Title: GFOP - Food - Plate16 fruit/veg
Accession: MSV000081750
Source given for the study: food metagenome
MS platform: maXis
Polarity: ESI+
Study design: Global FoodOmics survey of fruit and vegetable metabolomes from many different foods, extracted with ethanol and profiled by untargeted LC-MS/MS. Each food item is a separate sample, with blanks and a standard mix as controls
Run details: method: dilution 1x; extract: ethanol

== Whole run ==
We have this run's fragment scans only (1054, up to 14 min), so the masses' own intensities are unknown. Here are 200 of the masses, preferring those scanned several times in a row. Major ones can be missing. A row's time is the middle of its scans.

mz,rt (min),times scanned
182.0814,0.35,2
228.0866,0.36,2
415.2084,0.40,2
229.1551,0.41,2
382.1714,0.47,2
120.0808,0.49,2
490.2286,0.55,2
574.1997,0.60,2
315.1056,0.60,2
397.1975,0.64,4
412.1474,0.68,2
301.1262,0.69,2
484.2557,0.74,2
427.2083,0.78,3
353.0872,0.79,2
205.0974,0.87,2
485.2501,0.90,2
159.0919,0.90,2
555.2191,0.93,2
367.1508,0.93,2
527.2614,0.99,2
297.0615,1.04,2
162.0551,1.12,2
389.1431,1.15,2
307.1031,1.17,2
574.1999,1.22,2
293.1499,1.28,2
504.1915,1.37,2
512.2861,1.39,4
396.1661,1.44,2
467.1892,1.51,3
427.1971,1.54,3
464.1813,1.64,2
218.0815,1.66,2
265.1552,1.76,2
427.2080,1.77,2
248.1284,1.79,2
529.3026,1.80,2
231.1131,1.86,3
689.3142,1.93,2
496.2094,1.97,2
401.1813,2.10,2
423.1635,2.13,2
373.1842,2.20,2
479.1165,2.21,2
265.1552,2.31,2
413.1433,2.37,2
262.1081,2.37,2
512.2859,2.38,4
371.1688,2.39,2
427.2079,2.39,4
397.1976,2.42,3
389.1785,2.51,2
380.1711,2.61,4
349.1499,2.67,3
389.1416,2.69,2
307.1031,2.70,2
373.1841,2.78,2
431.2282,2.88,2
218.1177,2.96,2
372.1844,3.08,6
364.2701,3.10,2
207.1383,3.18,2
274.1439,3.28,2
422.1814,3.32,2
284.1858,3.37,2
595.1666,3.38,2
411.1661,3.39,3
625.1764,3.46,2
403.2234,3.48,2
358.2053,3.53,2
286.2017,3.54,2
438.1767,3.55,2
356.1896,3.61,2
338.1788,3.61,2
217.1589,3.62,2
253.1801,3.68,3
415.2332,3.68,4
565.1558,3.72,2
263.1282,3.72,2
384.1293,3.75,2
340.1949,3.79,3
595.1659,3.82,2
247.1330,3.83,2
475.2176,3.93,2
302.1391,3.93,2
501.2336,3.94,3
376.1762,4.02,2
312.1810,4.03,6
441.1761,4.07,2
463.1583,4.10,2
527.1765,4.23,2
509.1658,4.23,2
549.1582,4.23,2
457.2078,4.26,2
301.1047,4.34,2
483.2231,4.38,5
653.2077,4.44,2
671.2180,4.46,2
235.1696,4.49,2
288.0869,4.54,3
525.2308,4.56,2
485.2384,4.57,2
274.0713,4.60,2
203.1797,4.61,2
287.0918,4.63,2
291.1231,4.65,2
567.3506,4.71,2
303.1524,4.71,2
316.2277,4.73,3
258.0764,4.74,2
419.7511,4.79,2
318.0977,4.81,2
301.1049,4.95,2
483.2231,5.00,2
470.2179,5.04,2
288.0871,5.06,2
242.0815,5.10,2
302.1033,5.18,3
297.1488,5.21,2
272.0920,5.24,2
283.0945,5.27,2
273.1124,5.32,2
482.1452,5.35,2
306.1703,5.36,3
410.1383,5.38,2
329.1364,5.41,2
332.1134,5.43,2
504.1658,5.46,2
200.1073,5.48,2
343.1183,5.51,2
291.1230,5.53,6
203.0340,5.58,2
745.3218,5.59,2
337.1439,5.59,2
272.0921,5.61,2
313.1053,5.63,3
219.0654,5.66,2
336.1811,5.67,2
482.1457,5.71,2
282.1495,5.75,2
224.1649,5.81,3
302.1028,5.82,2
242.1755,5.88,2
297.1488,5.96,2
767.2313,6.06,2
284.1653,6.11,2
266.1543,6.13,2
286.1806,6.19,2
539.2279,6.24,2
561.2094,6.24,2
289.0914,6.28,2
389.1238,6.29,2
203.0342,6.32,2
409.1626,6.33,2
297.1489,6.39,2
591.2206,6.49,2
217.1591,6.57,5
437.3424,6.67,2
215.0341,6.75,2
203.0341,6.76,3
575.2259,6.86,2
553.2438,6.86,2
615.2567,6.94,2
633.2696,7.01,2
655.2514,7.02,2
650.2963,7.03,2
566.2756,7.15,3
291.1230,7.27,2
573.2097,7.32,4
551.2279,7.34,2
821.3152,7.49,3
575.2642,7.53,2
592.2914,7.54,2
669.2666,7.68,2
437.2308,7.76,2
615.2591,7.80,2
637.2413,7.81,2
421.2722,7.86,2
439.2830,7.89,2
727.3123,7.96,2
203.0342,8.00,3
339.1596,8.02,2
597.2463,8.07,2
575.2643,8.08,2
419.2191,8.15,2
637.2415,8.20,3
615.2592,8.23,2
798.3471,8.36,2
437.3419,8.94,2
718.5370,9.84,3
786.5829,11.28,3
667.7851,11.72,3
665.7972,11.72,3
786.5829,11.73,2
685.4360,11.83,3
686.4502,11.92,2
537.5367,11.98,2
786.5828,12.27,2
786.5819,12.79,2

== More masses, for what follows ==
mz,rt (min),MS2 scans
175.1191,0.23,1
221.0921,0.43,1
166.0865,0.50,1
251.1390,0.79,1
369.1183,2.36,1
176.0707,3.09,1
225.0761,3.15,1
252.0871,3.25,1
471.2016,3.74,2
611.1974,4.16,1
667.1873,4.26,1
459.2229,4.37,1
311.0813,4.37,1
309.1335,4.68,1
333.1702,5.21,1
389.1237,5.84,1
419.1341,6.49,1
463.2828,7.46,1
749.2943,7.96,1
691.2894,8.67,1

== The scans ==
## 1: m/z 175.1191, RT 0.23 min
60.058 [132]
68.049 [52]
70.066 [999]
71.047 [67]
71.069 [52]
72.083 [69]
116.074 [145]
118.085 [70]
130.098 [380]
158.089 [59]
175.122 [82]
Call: Neutral formula C6H14N4O2 ([M+H]+); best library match Arginine, SMILES N=C(N)NCCCC(N)C(=O)O. No standard was run, so an isomer is possible. (Organic acids and derivatives > Carboxylic acids and derivatives).
Fragment ions: m/z 130.098 C5H12N3O+ (CH3NO lost); m/z 70.066 C4H8N+ (C2H7N3O2 lost)

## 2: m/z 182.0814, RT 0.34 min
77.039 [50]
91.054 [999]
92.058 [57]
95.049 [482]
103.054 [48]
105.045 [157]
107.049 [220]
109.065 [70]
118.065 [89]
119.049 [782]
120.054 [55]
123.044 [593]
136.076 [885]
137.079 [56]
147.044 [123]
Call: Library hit: Tyrosine; C9H11NO3; [M+H]+; NC(Cc1ccc(O)cc1)C(=O)O.
Fragment ions: m/z 147.044 C9H7O2+ (H2O + NH3 lost); m/z 136.076 C8H10NO+ tyrosine immonium; m/z 123.044 C7H7O2+ (C2H5NO lost); m/z 119.049 C8H7O+ (CH5NO2 lost); m/z 118.065 C8H8N+ (CH2O2 + H2O lost); m/z 109.065 C7H9O+ from *Cc1ccc(O)cc1; m/z 107.049 C7H7O+ hydroxybenzyl; m/z 103.054 C8H7+ (CH5NO3 lost); m/z 95.049 C6H7O+ from *c1ccc(O)cc1; m/z 91.054 C7H7+ benzyl/tropylium; m/z 77.039 C6H5+ phenyl

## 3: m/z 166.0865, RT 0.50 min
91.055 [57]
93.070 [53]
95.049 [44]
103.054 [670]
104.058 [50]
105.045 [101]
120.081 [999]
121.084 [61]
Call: Putatively Phenylalanine (C9H11NO2, [M+H]+): NC(Cc1ccccc1)C(=O)O Regioisomers cannot be ruled out by MS2.
Fragment ions: m/z 120.081 C8H10N+ phenylalanine immonium; m/z 103.054 C8H7+ (CH5NO2 lost); m/z 95.049 C6H7O+ (C3H5NO lost); m/z 93.070 C7H9+ from *Cc1ccccc1; m/z 91.055 C7H7+ benzyl/tropylium

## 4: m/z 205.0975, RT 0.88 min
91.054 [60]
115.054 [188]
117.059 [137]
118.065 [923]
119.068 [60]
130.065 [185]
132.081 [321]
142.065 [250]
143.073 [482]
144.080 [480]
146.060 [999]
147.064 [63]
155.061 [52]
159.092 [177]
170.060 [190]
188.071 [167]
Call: Level 2: Tryptophan | C11H12N2O2 | [M+H]+ | NC(Cc1c[nH]c2ccccc12)C(=O)O Stereochemistry is not determined. Compound class: Indoles and derivatives.
Fragment ions: m/z 188.071 C11H10NO2+ (NH3 lost); m/z 170.060 C11H8NO+ (H2O + NH3 lost); m/z 159.092 C10H11N2+ tryptophan immonium; m/z 146.060 C9H8NO+ (C2H5NO lost); m/z 144.080 C10H10N+ (CH3NO2 lost); m/z 143.073 C10H9N+•; m/z 142.065 C10H8N+ (CH5NO2 lost); m/z 132.081 C9H10N+ from *Cc1c[nH]c2ccccc12; m/z 130.065 C9H8N+ indolylmethyl (quinolinium); m/z 118.065 C8H8N+ from *c1c[nH]c2ccccc12; m/z 115.054 C9H7+ (C2H6N2O2 lost); m/z 91.054 C7H7+ (C4H6N2O2 lost)

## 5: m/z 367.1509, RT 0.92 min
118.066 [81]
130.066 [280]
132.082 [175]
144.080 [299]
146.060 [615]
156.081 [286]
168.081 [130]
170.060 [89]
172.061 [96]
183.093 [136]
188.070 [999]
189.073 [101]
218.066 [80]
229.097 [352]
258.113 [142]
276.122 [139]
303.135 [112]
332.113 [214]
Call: [M+H]+ of C17H22N2O7. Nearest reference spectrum 1-beta-D-Glucopyranosyl-L-tryptophan, NC(Cc1cn(C2OC(CO)C(O)C(O)C2O)c2ccccc12)C(=O)O; the fit is partial, so an isomer is as likely.
Fragment ions: m/z 332.113 C17H18NO6+ (H2O + NH3 lost); m/z 303.135 C16H19N2O4+ (CH2O2 + H2O lost); m/z 276.122 C15H18NO4+ (C2H5NO3 lost); m/z 258.113 C15H16NO3+ (C2H7NO4 lost); m/z 229.097 C13H13N2O2+ (C4H10O5 lost); m/z 218.066 C8H12NO6+ (C9H11NO lost); m/z 188.070 C11H10NO2+ (C6H13NO5 lost); m/z 183.093 C12H11N2+ (C5H12O7 lost); m/z 172.061 C7H10NO4+ (C10H13NO3 lost); m/z 170.060 C11H8NO+ (C6H15NO6 lost); m/z 168.081 C12H10N+ (C5H13NO7 lost); m/z 156.081 C11H10N+; m/z 146.060 C9H8NO+; m/z 144.080 C10H10N+; m/z 132.082 C9H10N+; m/z 130.066 C9H8N+

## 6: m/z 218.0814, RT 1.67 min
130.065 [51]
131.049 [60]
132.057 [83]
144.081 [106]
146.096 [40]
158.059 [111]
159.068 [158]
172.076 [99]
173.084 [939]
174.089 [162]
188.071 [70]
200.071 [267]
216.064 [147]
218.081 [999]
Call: Tentatively 2-(1-methyl-4-oxoquinolin-2-yl)acetic acid, Cn1c(CC(=O)O)cc(=O)c2ccccc21 (C12H11NO3, [M+H]+). Estimated probability 0.54.
Fragment ions: m/z 218.081 C12H12NO3+ precursor; m/z 200.071 C12H10NO2+ (H2O lost); m/z 188.071 C11H10NO2+ (CH2O lost); m/z 173.084 C11H11NO+•; m/z 172.076 C11H10NO+ (CH2O2 lost); m/z 159.068 C10H9NO+•; m/z 158.059 C10H8NO+ (C2H4O2 lost); m/z 146.096 C10H12N+ (C2O3 lost); m/z 144.081 C10H10N+ (C2H2O3 lost); m/z 131.049 C9H7O+ (C3H5NO2 lost); m/z 130.065 C9H8N+ (C3H4O3 lost)
Ranked candidates for C12H11NO3 [M+H]+: 0.54 2-(1-methyl-4-oxoquinolin-2-yl)acetic acid, Cn1c(CC(=O)O)cc(=O)c2ccccc21; 0.06 2-(1-methyl-2-oxoquinolin-4-yl)acetic acid, Cn1c(=O)cc(CC(=O)O)c2ccccc21; 0.40 none of these

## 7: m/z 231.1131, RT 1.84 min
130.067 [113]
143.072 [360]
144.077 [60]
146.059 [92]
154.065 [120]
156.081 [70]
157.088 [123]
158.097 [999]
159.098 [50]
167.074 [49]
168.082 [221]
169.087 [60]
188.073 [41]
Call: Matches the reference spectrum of Tetrahydroharman-3-carboxylic acid. Formula C13H14N2O2, ion [M+H]+, structure CC1NC(C(=O)O)Cc2c1[nH]c1ccccc21. (Alkaloids and derivatives > Harmala alkaloids).
Fragment ions: m/z 168.082 C12H10N+ (CH5NO2 lost); m/z 158.097 C11H12N+ (C2H3NO2 lost); m/z 157.088 C11H11N+•; m/z 156.081 C11H10N+ (C2H5NO2 lost); m/z 154.065 C11H8N+ (C2H7NO2 lost); m/z 146.059 C9H8NO+ (C4H7NO lost); m/z 143.072 C10H9N+•

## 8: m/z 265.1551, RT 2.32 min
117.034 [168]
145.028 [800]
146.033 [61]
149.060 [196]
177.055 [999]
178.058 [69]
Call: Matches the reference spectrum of Feruloylputrescine. Formula C14H20N2O3, ion [M+H]+, structure COc1cc(C=CC(=O)NCCCCN)ccc1O.
Fragment ions: m/z 177.055 C10H9O3+ feruloyl acylium; m/z 149.060 C9H9O2+ from *C=Cc1ccc(O)c(OC)c1; m/z 145.028 C9H5O2+; m/z 117.034 C8H5O+ (C6H16N2O2 lost)

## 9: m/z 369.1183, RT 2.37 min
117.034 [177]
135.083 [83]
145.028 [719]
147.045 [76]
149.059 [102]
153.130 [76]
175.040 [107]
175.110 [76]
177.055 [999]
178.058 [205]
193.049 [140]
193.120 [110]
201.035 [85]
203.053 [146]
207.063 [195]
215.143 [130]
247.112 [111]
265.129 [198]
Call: Tentatively 3-O-Feruloylquinic acid, COc1cc(C=CC(=O)OC2CC(O)(C(=O)O)CC(O)C2O)ccc1O (C17H20O9, [M+H]+). Estimated probability 0.56. Likely class: Cinnamic acids and derivatives.
Fragment ions: m/z 193.049 C10H9O4+ (C7H12O5 lost); m/z 177.055 C10H9O3+ (C7H12O6 lost); m/z 175.040 C10H7O3+ (C7H14O6 lost); m/z 149.059 C9H9O2+; m/z 145.028 C9H5O2+; m/z 117.034 C8H5O+
Ranked candidates for C17H20O9 [M+H]+: 0.56 3-O-Feruloylquinic acid, COc1cc(C=CC(=O)OC2CC(O)(C(=O)O)CC(O)C2O)ccc1O; 0.04 COc1cc(C=CC(=O)OC2CC(O)(OC=O)CC(O)C2O)ccc1O; 0.03 COc1cc(C=CC(=O)OC2C(O)CC(O)(OC=O)CC2O)ccc1O; 0.37 none of these

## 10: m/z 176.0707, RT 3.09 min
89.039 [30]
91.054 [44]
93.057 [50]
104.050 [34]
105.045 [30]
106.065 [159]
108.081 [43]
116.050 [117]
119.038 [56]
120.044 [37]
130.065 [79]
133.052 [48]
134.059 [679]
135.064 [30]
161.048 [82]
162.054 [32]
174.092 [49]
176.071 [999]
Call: Tentative: 4-Hydroxy-1-methyl-2-quinolone (C10H9NO2, [M+H]+), Cn1c(=O)cc(O)c2ccccc21, or a close isomer. Class: Organoheterocyclic compounds / Quinolines and derivatives.
Fragment ions: m/z 176.071 C10H10NO2+ precursor; m/z 161.048 C9H7NO2+•; m/z 134.059 C8H8NO+ (C2H2O lost); m/z 130.065 C9H8N+ (CH2O2 lost); m/z 116.050 C8H6N+ (C2H4O2 lost); m/z 106.065 C7H8N+ (C3H2O2 lost); m/z 91.054 C7H7+ (C3H3NO2 lost)

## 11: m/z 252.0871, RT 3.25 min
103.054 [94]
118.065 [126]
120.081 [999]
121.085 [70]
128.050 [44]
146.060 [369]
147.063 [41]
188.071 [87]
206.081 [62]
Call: Tentatively n-carboxyacetyl-d-phenylalanine, O=C(O)CC(=O)NC(Cc1ccccc1)C(=O)O (C12H13NO5, [M+H]+). Estimated probability 0.52.
Fragment ions: m/z 206.081 C11H12NO3+ (CH2O2 lost); m/z 188.071 C11H10NO2+ (CH2O2 + H2O lost); m/z 146.060 C9H8NO+ (C3H6O4 lost); m/z 128.050 C9H6N+ (C3H8O5 lost); m/z 120.081 C8H10N+ (C4H4O5 lost); m/z 118.065 C8H8N+ (C4H6O5 lost); m/z 103.054 C8H7+ (C4H7NO5 lost)
Ranked candidates for C12H13NO5 [M+H]+: 0.52 n-carboxyacetyl-d-phenylalanine, O=C(O)CC(=O)NC(Cc1ccccc1)C(=O)O; 0.48 none of these

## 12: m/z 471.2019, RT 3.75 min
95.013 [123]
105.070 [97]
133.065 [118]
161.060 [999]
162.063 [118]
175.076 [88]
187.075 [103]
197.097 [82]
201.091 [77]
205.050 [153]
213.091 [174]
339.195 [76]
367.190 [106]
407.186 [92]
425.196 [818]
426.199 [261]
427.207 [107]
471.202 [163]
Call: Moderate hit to Limonin, CC1(C)OC2CC(=O)OCC23C1CC(=O)C1(C)C3CCC2(C)C(c3ccoc3)OC(=O)C3OC321; C26H30O8 as [M+H]+. The formula is firmer than the structure.
Fragment ions: m/z 471.202 C26H31O8+ precursor; m/z 425.196 C25H29O6+ (CH2O2 lost); m/z 407.186 C25H27O5+ (CH2O2 + H2O lost); m/z 367.190 C23H27O4+ (C3H4O4 lost); m/z 339.195 C22H27O3+ (C4H4O5 lost); m/z 213.091 C14H13O2+; m/z 205.050 C11H9O4+; m/z 201.091 C13H13O2+; m/z 197.097 C14H13O+; m/z 187.075 C12H11O2+; m/z 175.076 C11H11O2+; m/z 161.060 C10H9O2+; m/z 133.065 C9H9O+; m/z 105.070 C8H9+; m/z 95.013 C5H3O2+

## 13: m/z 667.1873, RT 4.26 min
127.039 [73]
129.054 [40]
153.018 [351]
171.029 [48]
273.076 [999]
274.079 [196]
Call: Likely 6''-O-Malonylnaringin, CC1OC(OC2C(Oc3cc(O)c4c(c3)OC(c3ccc(O)cc3)CC4=O)OC(COC(=O)CC(=O)O)C(O)C2O)C(O)C(O)C1O or a close isomer (C30H34O17, [M+H]+). Estimated probability 0.72. Likely class: Flavonoids.
Fragment ions: m/z 273.076 C15H13O5+; m/z 171.029 C7H7O5+; m/z 153.018 C7H5O4+; m/z 129.054 C6H9O3+; m/z 127.039 C6H7O3+

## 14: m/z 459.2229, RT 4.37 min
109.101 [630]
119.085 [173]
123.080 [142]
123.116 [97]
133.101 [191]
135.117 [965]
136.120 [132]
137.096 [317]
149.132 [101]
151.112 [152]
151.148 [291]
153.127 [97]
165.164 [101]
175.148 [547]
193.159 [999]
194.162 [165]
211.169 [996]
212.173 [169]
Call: Tentatively CC1=CC(=O)CC(C)(C)C1CCC(C)OC1OC(COC(=O)CC(=O)O)C(O)C(O)C1O or a related isomer (C22H34O10, [M+H]+). Estimated probability 0.68. Likely class: Fatty Acyls.
Fragment ions: m/z 211.169 C13H23O2+; m/z 193.159 C13H21O+; m/z 175.148 C13H19+; m/z 165.164 C12H21+; m/z 153.127 C10H17O+; m/z 151.148 C11H19+; m/z 151.112 C10H15O+; m/z 149.132 C11H17+; m/z 137.096 C9H13O+; m/z 135.117 C10H15+; m/z 133.101 C10H13+; m/z 123.116 C9H15+; m/z 123.080 C8H11O+; m/z 119.085 C9H11+; m/z 109.101 C8H13+

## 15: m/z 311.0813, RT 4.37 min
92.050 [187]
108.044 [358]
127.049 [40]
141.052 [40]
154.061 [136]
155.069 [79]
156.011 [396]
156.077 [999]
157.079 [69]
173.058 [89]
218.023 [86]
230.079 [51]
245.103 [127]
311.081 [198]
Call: [M+H]+ of C12H14N4O4S, probably Sulfadimethoxine, COc1cc(NS(=O)(=O)c2ccc(N)cc2)nc(OC)n1. Estimated probability 0.79. Likely class: Benzene and substituted derivatives.
Fragment ions: m/z 311.081 C12H15N4O4S+ precursor; m/z 245.103 C12H13N4O2+ (H2O2S lost); m/z 218.023 C6H8N3O4S+ from *S(=O)(=O)Nc1cc(OC)nc(OC)n1; m/z 156.077 C6H10N3O2+ from *Nc1cc(OC)nc(OC)n1; m/z 156.011 C6H6NO2S+ from *S(=O)(=O)c1ccc(N)cc1; m/z 154.061 C6H8N3O2+ from *Nc1cc(OC)nc(OC)n1; m/z 108.044 C6H6NO+; m/z 92.050 C6H6N+ from *c1ccc(N)cc1
Ranked candidates for C12H14N4O4S [M+H]+: 0.79 Sulfadimethoxine, COc1cc(NS(=O)(=O)c2ccc(N)cc2)nc(OC)n1; 0.09 sulphamoprine, COc1cc(OC)nc(NS(=O)(=O)c2ccc(N)cc2)n1; 0.05 Sulfadoxine, COc1ncnc(NS(=O)(=O)c2ccc(N)cc2)c1OC; 0.07 none of these

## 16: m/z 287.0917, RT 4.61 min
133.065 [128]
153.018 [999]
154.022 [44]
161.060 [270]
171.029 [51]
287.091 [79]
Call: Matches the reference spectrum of isosakuranetin. Formula C16H14O5, ion [M+H]+, structure COc1ccc(C2CC(=O)c3c(O)cc(O)cc3O2)cc1. Regioisomers cannot be ruled out by MS2. Class: Flavonoids.
Fragment ions: m/z 287.091 C16H15O5+ precursor; m/z 161.060 C10H9O2+ (C6H6O3 lost); m/z 153.018 C7H5O4+ (C9H10O lost); m/z 133.065 C9H9O+ (C7H6O4 lost)

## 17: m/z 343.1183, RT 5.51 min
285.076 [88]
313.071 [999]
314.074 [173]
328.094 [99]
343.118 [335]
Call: C19H18O6, seen as [M+H]+. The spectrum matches 6-Demethoxytangeretin, c1(=O)cc(-c2ccc(OC)cc2)oc2c(OC)c(OC)cc(OC)c12 (MSI level 2). No standard was run, so an isomer is possible.
Fragment ions: m/z 343.118 C19H19O6+ precursor; m/z 313.071 C17H13O6+ (C2H6 lost); m/z 285.076 C16H13O5+ (C3H6O lost)

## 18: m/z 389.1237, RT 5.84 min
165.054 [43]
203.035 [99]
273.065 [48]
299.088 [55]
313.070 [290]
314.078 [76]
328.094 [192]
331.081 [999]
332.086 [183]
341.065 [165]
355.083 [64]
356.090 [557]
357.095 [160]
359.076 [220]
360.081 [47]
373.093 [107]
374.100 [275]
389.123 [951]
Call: Level 3: C20H20O8 | [M+H]+ | Artemetin or isomer | COc1ccc(-c2oc3cc(OC)c(OC)c(O)c3c(=O)c2OC)cc1OC. Belongs to Phenylpropanoids and polyketides / Flavonoids.
Fragment ions: m/z 389.123 C20H21O8+ precursor; m/z 374.100 C19H18O8+•; m/z 359.076 C18H15O8+ (C2H6 lost); m/z 356.090 C19H16O7+•; m/z 341.065 C18H13O7+; m/z 331.081 C17H15O7+ (C3H6O lost); m/z 328.094 C18H16O6+•; m/z 313.070 C17H13O6+ (C3H8O2 lost); m/z 165.054 C9H9O3+

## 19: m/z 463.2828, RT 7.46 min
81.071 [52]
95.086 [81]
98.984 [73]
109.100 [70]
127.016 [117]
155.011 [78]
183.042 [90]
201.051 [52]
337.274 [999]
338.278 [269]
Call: Tentatively CCCCCC=CCC=CCCCCCCCC(=O)OCC(O)COP(=O)(O)OCC or a related isomer (C23H43O7P, [M+H]+). Estimated probability 0.53. Likely class: Glycerophospholipids.
Fragment ions: m/z 337.274 C21H37O3+ (C2H7O4P lost); m/z 201.051 C5H14O6P+; m/z 183.042 C5H12O5P+; m/z 155.011 C3H8O5P+; m/z 127.016 C2H8O4P+; m/z 109.100 C8H13+; m/z 98.984 H4O4P+; m/z 95.086 C7H11+; m/z 81.071 C6H9+
Ranked candidates for C23H43O7P [M+H]+: 0.41 CCCCCC=CCC=CCCCCCCCC(=O)OCC(O)COP(=O)(O)OCC; 0.05 CCCCCC=CCC=CCCCCCCCC(=O)OC(CO)COP(=O)(O)OCC (in silico); 0.54 none of these

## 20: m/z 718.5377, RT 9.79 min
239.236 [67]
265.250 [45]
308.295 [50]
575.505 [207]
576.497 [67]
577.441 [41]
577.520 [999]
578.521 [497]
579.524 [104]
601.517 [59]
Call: PE 34:1, C39H76NO8P, [M+H]+; phosphatidylethanolamine by its class-specific fragments. Only the total of carbons and double bonds is known.
Fragment ions: m/z 577.520 C37H69O4+ (C2H8NO4P lost); m/z 576.497 C36H66NO4+; m/z 575.505 C37H67O4+; m/z 308.295 C20H38NO+; m/z 239.236 C16H31O+

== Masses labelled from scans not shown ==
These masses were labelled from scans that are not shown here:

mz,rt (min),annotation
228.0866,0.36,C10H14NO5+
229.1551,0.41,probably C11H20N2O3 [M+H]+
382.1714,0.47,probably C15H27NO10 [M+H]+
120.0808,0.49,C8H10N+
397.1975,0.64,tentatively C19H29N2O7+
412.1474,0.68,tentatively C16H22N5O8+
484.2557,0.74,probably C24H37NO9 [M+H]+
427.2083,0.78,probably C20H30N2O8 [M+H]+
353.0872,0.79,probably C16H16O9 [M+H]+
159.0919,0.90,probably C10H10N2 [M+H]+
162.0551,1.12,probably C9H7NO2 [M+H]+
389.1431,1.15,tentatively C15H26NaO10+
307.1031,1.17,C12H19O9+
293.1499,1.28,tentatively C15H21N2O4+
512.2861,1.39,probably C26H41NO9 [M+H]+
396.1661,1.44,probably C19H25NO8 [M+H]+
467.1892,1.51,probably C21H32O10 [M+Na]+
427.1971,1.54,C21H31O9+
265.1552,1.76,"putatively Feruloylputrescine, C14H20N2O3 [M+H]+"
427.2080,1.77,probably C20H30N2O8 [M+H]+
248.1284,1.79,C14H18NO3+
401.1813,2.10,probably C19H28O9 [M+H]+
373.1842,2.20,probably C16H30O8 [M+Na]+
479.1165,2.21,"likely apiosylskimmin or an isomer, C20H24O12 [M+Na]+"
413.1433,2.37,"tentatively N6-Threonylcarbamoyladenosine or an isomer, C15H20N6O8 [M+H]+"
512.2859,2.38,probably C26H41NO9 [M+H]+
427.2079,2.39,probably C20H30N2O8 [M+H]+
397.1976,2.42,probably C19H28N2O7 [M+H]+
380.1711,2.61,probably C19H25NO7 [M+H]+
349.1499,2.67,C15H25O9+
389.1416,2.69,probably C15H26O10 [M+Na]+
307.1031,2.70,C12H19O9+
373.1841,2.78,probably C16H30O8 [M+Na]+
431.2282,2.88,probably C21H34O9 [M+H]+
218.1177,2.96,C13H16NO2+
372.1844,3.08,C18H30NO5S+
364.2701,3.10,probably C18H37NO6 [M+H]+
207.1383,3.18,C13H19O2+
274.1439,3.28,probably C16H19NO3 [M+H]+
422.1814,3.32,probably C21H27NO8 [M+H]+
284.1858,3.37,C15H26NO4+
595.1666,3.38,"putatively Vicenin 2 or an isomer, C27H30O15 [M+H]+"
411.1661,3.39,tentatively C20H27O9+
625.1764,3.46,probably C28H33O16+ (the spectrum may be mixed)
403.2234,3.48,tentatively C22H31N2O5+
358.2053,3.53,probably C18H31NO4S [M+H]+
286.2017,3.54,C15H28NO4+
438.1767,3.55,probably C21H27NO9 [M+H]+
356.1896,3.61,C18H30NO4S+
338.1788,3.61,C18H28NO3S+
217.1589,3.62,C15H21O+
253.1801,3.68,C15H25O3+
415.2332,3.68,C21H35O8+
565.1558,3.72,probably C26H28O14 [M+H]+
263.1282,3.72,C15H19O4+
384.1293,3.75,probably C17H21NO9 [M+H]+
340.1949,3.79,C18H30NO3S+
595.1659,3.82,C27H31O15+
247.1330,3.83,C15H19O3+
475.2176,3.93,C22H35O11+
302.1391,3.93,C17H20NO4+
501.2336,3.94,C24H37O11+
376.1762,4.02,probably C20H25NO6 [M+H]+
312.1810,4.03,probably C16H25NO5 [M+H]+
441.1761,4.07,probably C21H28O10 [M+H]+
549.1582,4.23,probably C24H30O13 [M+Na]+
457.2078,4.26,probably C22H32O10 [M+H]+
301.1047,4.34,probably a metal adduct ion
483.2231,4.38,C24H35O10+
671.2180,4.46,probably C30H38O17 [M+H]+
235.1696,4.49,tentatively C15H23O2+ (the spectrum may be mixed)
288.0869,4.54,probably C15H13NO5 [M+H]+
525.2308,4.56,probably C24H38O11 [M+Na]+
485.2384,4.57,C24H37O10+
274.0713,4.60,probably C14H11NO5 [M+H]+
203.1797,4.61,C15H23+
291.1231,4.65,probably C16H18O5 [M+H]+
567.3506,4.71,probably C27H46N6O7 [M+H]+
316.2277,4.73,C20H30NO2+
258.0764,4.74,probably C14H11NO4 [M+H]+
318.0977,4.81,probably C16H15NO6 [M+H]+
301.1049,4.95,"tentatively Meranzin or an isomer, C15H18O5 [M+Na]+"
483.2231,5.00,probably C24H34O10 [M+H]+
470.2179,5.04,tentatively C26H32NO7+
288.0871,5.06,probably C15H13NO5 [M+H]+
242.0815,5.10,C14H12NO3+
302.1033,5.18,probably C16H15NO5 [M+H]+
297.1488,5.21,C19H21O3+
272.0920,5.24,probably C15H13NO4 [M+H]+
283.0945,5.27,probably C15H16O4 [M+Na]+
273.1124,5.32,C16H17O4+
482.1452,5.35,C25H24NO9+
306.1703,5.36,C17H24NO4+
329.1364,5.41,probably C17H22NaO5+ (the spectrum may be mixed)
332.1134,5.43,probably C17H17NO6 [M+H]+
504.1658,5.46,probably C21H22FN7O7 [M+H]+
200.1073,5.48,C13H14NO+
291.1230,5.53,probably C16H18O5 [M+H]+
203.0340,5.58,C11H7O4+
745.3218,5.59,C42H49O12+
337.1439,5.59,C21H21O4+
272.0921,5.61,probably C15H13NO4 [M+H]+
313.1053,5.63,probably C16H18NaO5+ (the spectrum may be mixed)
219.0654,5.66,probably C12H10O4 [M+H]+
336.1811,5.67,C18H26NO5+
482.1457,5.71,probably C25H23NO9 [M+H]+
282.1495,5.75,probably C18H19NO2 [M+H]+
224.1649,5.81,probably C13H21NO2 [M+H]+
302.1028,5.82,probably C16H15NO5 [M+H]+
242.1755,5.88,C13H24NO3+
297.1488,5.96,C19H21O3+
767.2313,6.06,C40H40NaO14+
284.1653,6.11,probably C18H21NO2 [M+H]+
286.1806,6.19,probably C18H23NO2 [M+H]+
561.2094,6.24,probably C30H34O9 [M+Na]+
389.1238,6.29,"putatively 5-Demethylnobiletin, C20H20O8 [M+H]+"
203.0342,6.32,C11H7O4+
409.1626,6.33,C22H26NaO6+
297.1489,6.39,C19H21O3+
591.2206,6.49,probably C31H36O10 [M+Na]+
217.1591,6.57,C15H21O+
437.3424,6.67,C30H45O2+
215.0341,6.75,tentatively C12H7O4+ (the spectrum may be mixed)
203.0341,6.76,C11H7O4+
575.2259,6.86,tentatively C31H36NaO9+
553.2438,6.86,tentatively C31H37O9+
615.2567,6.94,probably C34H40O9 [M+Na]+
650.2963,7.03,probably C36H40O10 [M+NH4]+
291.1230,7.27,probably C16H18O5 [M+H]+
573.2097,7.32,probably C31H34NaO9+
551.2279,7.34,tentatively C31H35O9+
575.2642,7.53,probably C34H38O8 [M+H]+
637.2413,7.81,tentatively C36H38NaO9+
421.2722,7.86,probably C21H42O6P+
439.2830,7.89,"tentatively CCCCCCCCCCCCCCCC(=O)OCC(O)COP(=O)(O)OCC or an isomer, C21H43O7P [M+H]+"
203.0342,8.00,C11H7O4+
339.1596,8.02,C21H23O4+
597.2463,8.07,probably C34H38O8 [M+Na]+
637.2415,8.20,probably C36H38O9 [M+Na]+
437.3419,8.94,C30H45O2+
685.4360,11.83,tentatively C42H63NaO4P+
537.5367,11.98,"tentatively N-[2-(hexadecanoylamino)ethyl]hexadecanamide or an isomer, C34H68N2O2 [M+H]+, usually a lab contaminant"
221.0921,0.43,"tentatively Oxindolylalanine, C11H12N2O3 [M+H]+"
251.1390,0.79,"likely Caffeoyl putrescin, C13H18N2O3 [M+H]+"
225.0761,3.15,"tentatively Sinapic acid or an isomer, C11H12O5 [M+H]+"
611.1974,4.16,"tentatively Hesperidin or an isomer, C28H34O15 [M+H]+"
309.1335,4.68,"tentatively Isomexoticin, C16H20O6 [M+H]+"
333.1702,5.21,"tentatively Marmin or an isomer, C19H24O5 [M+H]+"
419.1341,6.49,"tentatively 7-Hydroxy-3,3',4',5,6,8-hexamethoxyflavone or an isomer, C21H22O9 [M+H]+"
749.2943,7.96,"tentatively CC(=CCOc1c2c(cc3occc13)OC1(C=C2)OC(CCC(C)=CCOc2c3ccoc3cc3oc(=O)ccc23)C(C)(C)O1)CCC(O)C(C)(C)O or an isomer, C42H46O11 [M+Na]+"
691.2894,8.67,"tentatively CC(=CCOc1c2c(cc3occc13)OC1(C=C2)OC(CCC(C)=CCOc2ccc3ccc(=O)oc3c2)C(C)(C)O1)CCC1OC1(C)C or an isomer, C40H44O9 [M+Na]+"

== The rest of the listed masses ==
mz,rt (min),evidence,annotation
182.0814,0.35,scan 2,"putatively Tyrosine, C9H11NO3 [M+H]+"
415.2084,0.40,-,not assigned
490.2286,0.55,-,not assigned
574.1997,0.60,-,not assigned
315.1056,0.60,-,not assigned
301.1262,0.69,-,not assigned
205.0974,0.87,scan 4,"putatively Tryptophan, C11H12N2O2 [M+H]+"
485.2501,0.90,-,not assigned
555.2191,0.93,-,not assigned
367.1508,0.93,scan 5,"tentatively 1-beta-D-Glucopyranosyl-L-tryptophan or an isomer, C17H22N2O7 [M+H]+"
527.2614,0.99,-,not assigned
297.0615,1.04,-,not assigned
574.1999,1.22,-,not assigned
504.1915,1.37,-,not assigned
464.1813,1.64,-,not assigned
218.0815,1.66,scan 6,"tentatively 2-(1-methyl-4-oxoquinolin-2-yl)acetic acid, C12H11NO3 [M+H]+"
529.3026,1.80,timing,probably [2M+H]+ of the molecule that gives 265.1552 (putatively Feruloylputrescine)
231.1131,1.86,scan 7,"putatively Tetrahydroharman-3-carboxylic acid, C13H14N2O2 [M+H]+"
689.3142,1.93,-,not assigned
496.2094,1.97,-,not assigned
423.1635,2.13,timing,probably [M+Na]+ of the molecule that gives 401.1813 (C19H28O9)
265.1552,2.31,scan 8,"putatively Feruloylputrescine, C14H20N2O3 [M+H]+"
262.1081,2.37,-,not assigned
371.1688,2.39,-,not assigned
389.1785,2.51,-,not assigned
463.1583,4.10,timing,probably [M+Na]+ of the molecule that gives 441.1761 (C21H28O10)
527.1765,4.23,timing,probably [M+H]+ of the molecule that gives 549.1582 (C24H30O13)
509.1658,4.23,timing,probably [M+H-H2O]+ of the molecule that gives 549.1582 (C24H30O13)
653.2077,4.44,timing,probably [M+H-H2O]+ of the molecule that gives 671.2180 (C30H38O17)
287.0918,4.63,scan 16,"putatively isosakuranetin, C16H14O5 [M+H]+"
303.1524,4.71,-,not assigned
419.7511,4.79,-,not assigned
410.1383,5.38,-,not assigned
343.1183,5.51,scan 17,"putatively 6-Demethoxytangeretin, C19H18O6 [M+H]+"
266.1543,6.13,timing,probably [M+H-H2O]+ of the molecule that gives 284.1653 (C18H21NO2)
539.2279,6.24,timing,probably [M+H]+ of the molecule that gives 561.2094 (C30H34O9)
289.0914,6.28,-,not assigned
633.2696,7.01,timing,probably [M+H]+ of the molecule that gives 650.2963 (C36H40O10)
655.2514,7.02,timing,probably [M+Na]+ of the molecule that gives 650.2963 (C36H40O10)
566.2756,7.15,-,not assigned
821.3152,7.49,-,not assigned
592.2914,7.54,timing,probably [M+NH4]+ of the molecule that gives 575.2642 (C34H38O8)
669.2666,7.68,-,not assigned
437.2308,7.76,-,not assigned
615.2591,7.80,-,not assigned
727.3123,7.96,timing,probably [M+H]+ of the molecule that gives 749.2943 (C42H46O11)
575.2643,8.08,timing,probably [M+H]+ of the molecule that gives 597.2463 (C34H38O8)
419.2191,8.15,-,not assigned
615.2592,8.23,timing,probably [M+H]+ of the molecule that gives 637.2415 (C36H38O9)
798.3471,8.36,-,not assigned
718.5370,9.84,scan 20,"PE 34:1, C39H76NO8P [M+H]+"
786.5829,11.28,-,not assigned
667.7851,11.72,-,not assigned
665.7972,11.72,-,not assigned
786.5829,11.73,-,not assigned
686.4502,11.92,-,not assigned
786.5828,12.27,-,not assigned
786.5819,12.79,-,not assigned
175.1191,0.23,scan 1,"putatively Arginine, C6H14N4O2 [M+H]+"
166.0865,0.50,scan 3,"putatively Phenylalanine, C9H11NO2 [M+H]+"
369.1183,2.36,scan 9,"tentatively 3-O-Feruloylquinic acid, C17H20O9 [M+H]+"
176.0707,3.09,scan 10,"tentatively 4-Hydroxy-1-methyl-2-quinolone or an isomer, C10H9NO2 [M+H]+"
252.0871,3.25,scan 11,"tentatively n-carboxyacetyl-d-phenylalanine, C12H13NO5 [M+H]+"
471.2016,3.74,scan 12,"tentatively Limonin or an isomer, C26H30O8 [M+H]+"
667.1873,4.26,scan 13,"likely 6''-O-Malonylnaringin or an isomer, C30H34O17 [M+H]+"
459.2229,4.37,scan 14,"tentatively CC1=CC(=O)CC(C)(C)C1CCC(C)OC1OC(COC(=O)CC(=O)O)C(O)C(O)C1O or an isomer, C22H34O10 [M+H]+"
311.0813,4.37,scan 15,"likely Sulfadimethoxine, C12H14N4O4S [M+H]+, often an added standard"
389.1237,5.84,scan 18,"tentatively Artemetin or an isomer, C20H20O8 [M+H]+"
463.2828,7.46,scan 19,"tentatively CCCCCC=CCC=CCCCCCCCC(=O)OCC(O)COP(=O)(O)OCC or an isomer, C23H43O7P [M+H]+"

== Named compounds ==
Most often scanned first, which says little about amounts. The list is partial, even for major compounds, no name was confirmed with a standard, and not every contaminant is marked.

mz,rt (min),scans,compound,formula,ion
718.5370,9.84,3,PE 34:1,C39H76NO8P,[M+H]+
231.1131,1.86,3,putatively Tetrahydroharman-3-carboxylic acid,C13H14N2O2,[M+H]+
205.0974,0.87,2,putatively Tryptophan,C11H12N2O2,[M+H]+
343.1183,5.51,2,putatively 6-Demethoxytangeretin,C19H18O6,[M+H]+
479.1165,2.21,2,likely apiosylskimmin or an isomer,C20H24O12,[M+Na]+
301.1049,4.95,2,tentatively Meranzin or an isomer,C15H18O5,[M+Na]+
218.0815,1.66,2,tentatively 2-(1-methyl-4-oxoquinolin-2-yl)acetic acid,C12H11NO3,[M+H]+
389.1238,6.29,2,putatively 5-Demethylnobiletin,C20H20O8,[M+H]+
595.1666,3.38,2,putatively Vicenin 2 or an isomer,C27H30O15,[M+H]+
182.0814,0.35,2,putatively Tyrosine,C9H11NO3,[M+H]+
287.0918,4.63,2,putatively isosakuranetin,C16H14O5,[M+H]+
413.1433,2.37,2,tentatively N6-Threonylcarbamoyladenosine or an isomer,C15H20N6O8,[M+H]+
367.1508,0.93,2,tentatively 1-beta-D-Glucopyranosyl-L-tryptophan or an isomer,C17H22N2O7,[M+H]+
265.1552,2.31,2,putatively Feruloylputrescine,C14H20N2O3,[M+H]+
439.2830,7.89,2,tentatively CCCCCCCCCCCCCCCC(=O)OCC(O)COP(=O)(O)OCC or an isomer,C21H43O7P,[M+H]+
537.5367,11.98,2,"tentatively N-[2-(hexadecanoylamino)ethyl]hexadecanamide or an isomer, usually a lab contaminant",C34H68N2O2,[M+H]+
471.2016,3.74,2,tentatively Limonin or an isomer,C26H30O8,[M+H]+
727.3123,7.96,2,tentatively CC(=CCOc1c2c(cc3occc13)OC1(C=C2)OC(CCC(C)=CCOc2c3ccoc3cc3oc(=O)ccc23)C(C)(C)O1)CCC(O)C(C)(C)O or an isomer,C42H46O11,probably [M+H]+
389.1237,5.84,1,tentatively Artemetin or an isomer,C20H20O8,[M+H]+
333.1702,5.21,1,tentatively Marmin or an isomer,C19H24O5,[M+H]+
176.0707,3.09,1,tentatively 4-Hydroxy-1-methyl-2-quinolone or an isomer,C10H9NO2,[M+H]+
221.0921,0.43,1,tentatively Oxindolylalanine,C11H12N2O3,[M+H]+
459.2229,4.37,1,tentatively CC1=CC(=O)CC(C)(C)C1CCC(C)OC1OC(COC(=O)CC(=O)O)C(O)C(O)C1O or an isomer,C22H34O10,[M+H]+
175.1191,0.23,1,putatively Arginine,C6H14N4O2,[M+H]+
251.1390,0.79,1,likely Caffeoyl putrescin,C13H18N2O3,[M+H]+
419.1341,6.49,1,"tentatively 7-Hydroxy-3,3',4',5,6,8-hexamethoxyflavone or an isomer",C21H22O9,[M+H]+
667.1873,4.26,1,likely 6''-O-Malonylnaringin or an isomer,C30H34O17,[M+H]+
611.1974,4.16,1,tentatively Hesperidin or an isomer,C28H34O15,[M+H]+
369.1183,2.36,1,tentatively 3-O-Feruloylquinic acid,C17H20O9,[M+H]+
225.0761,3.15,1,tentatively Sinapic acid or an isomer,C11H12O5,[M+H]+
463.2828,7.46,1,tentatively CCCCCC=CCC=CCCCCCCCC(=O)OCC(O)COP(=O)(O)OCC or an isomer,C23H43O7P,[M+H]+
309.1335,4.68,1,tentatively Isomexoticin,C16H20O6,[M+H]+
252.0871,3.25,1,tentatively n-carboxyacetyl-d-phenylalanine,C12H13NO5,[M+H]+
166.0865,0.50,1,putatively Phenylalanine,C9H11NO2,[M+H]+
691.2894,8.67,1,tentatively CC(=CCOc1c2c(cc3occc13)OC1(C=C2)OC(CCC(C)=CCOc2ccc3ccc(=O)oc3c2)C(C)(C)O1)CCC1OC1(C)C or an isomer,C40H44O9,[M+Na]+
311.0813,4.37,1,"likely Sulfadimethoxine, often an added standard",C12H14N4O4S,[M+H]+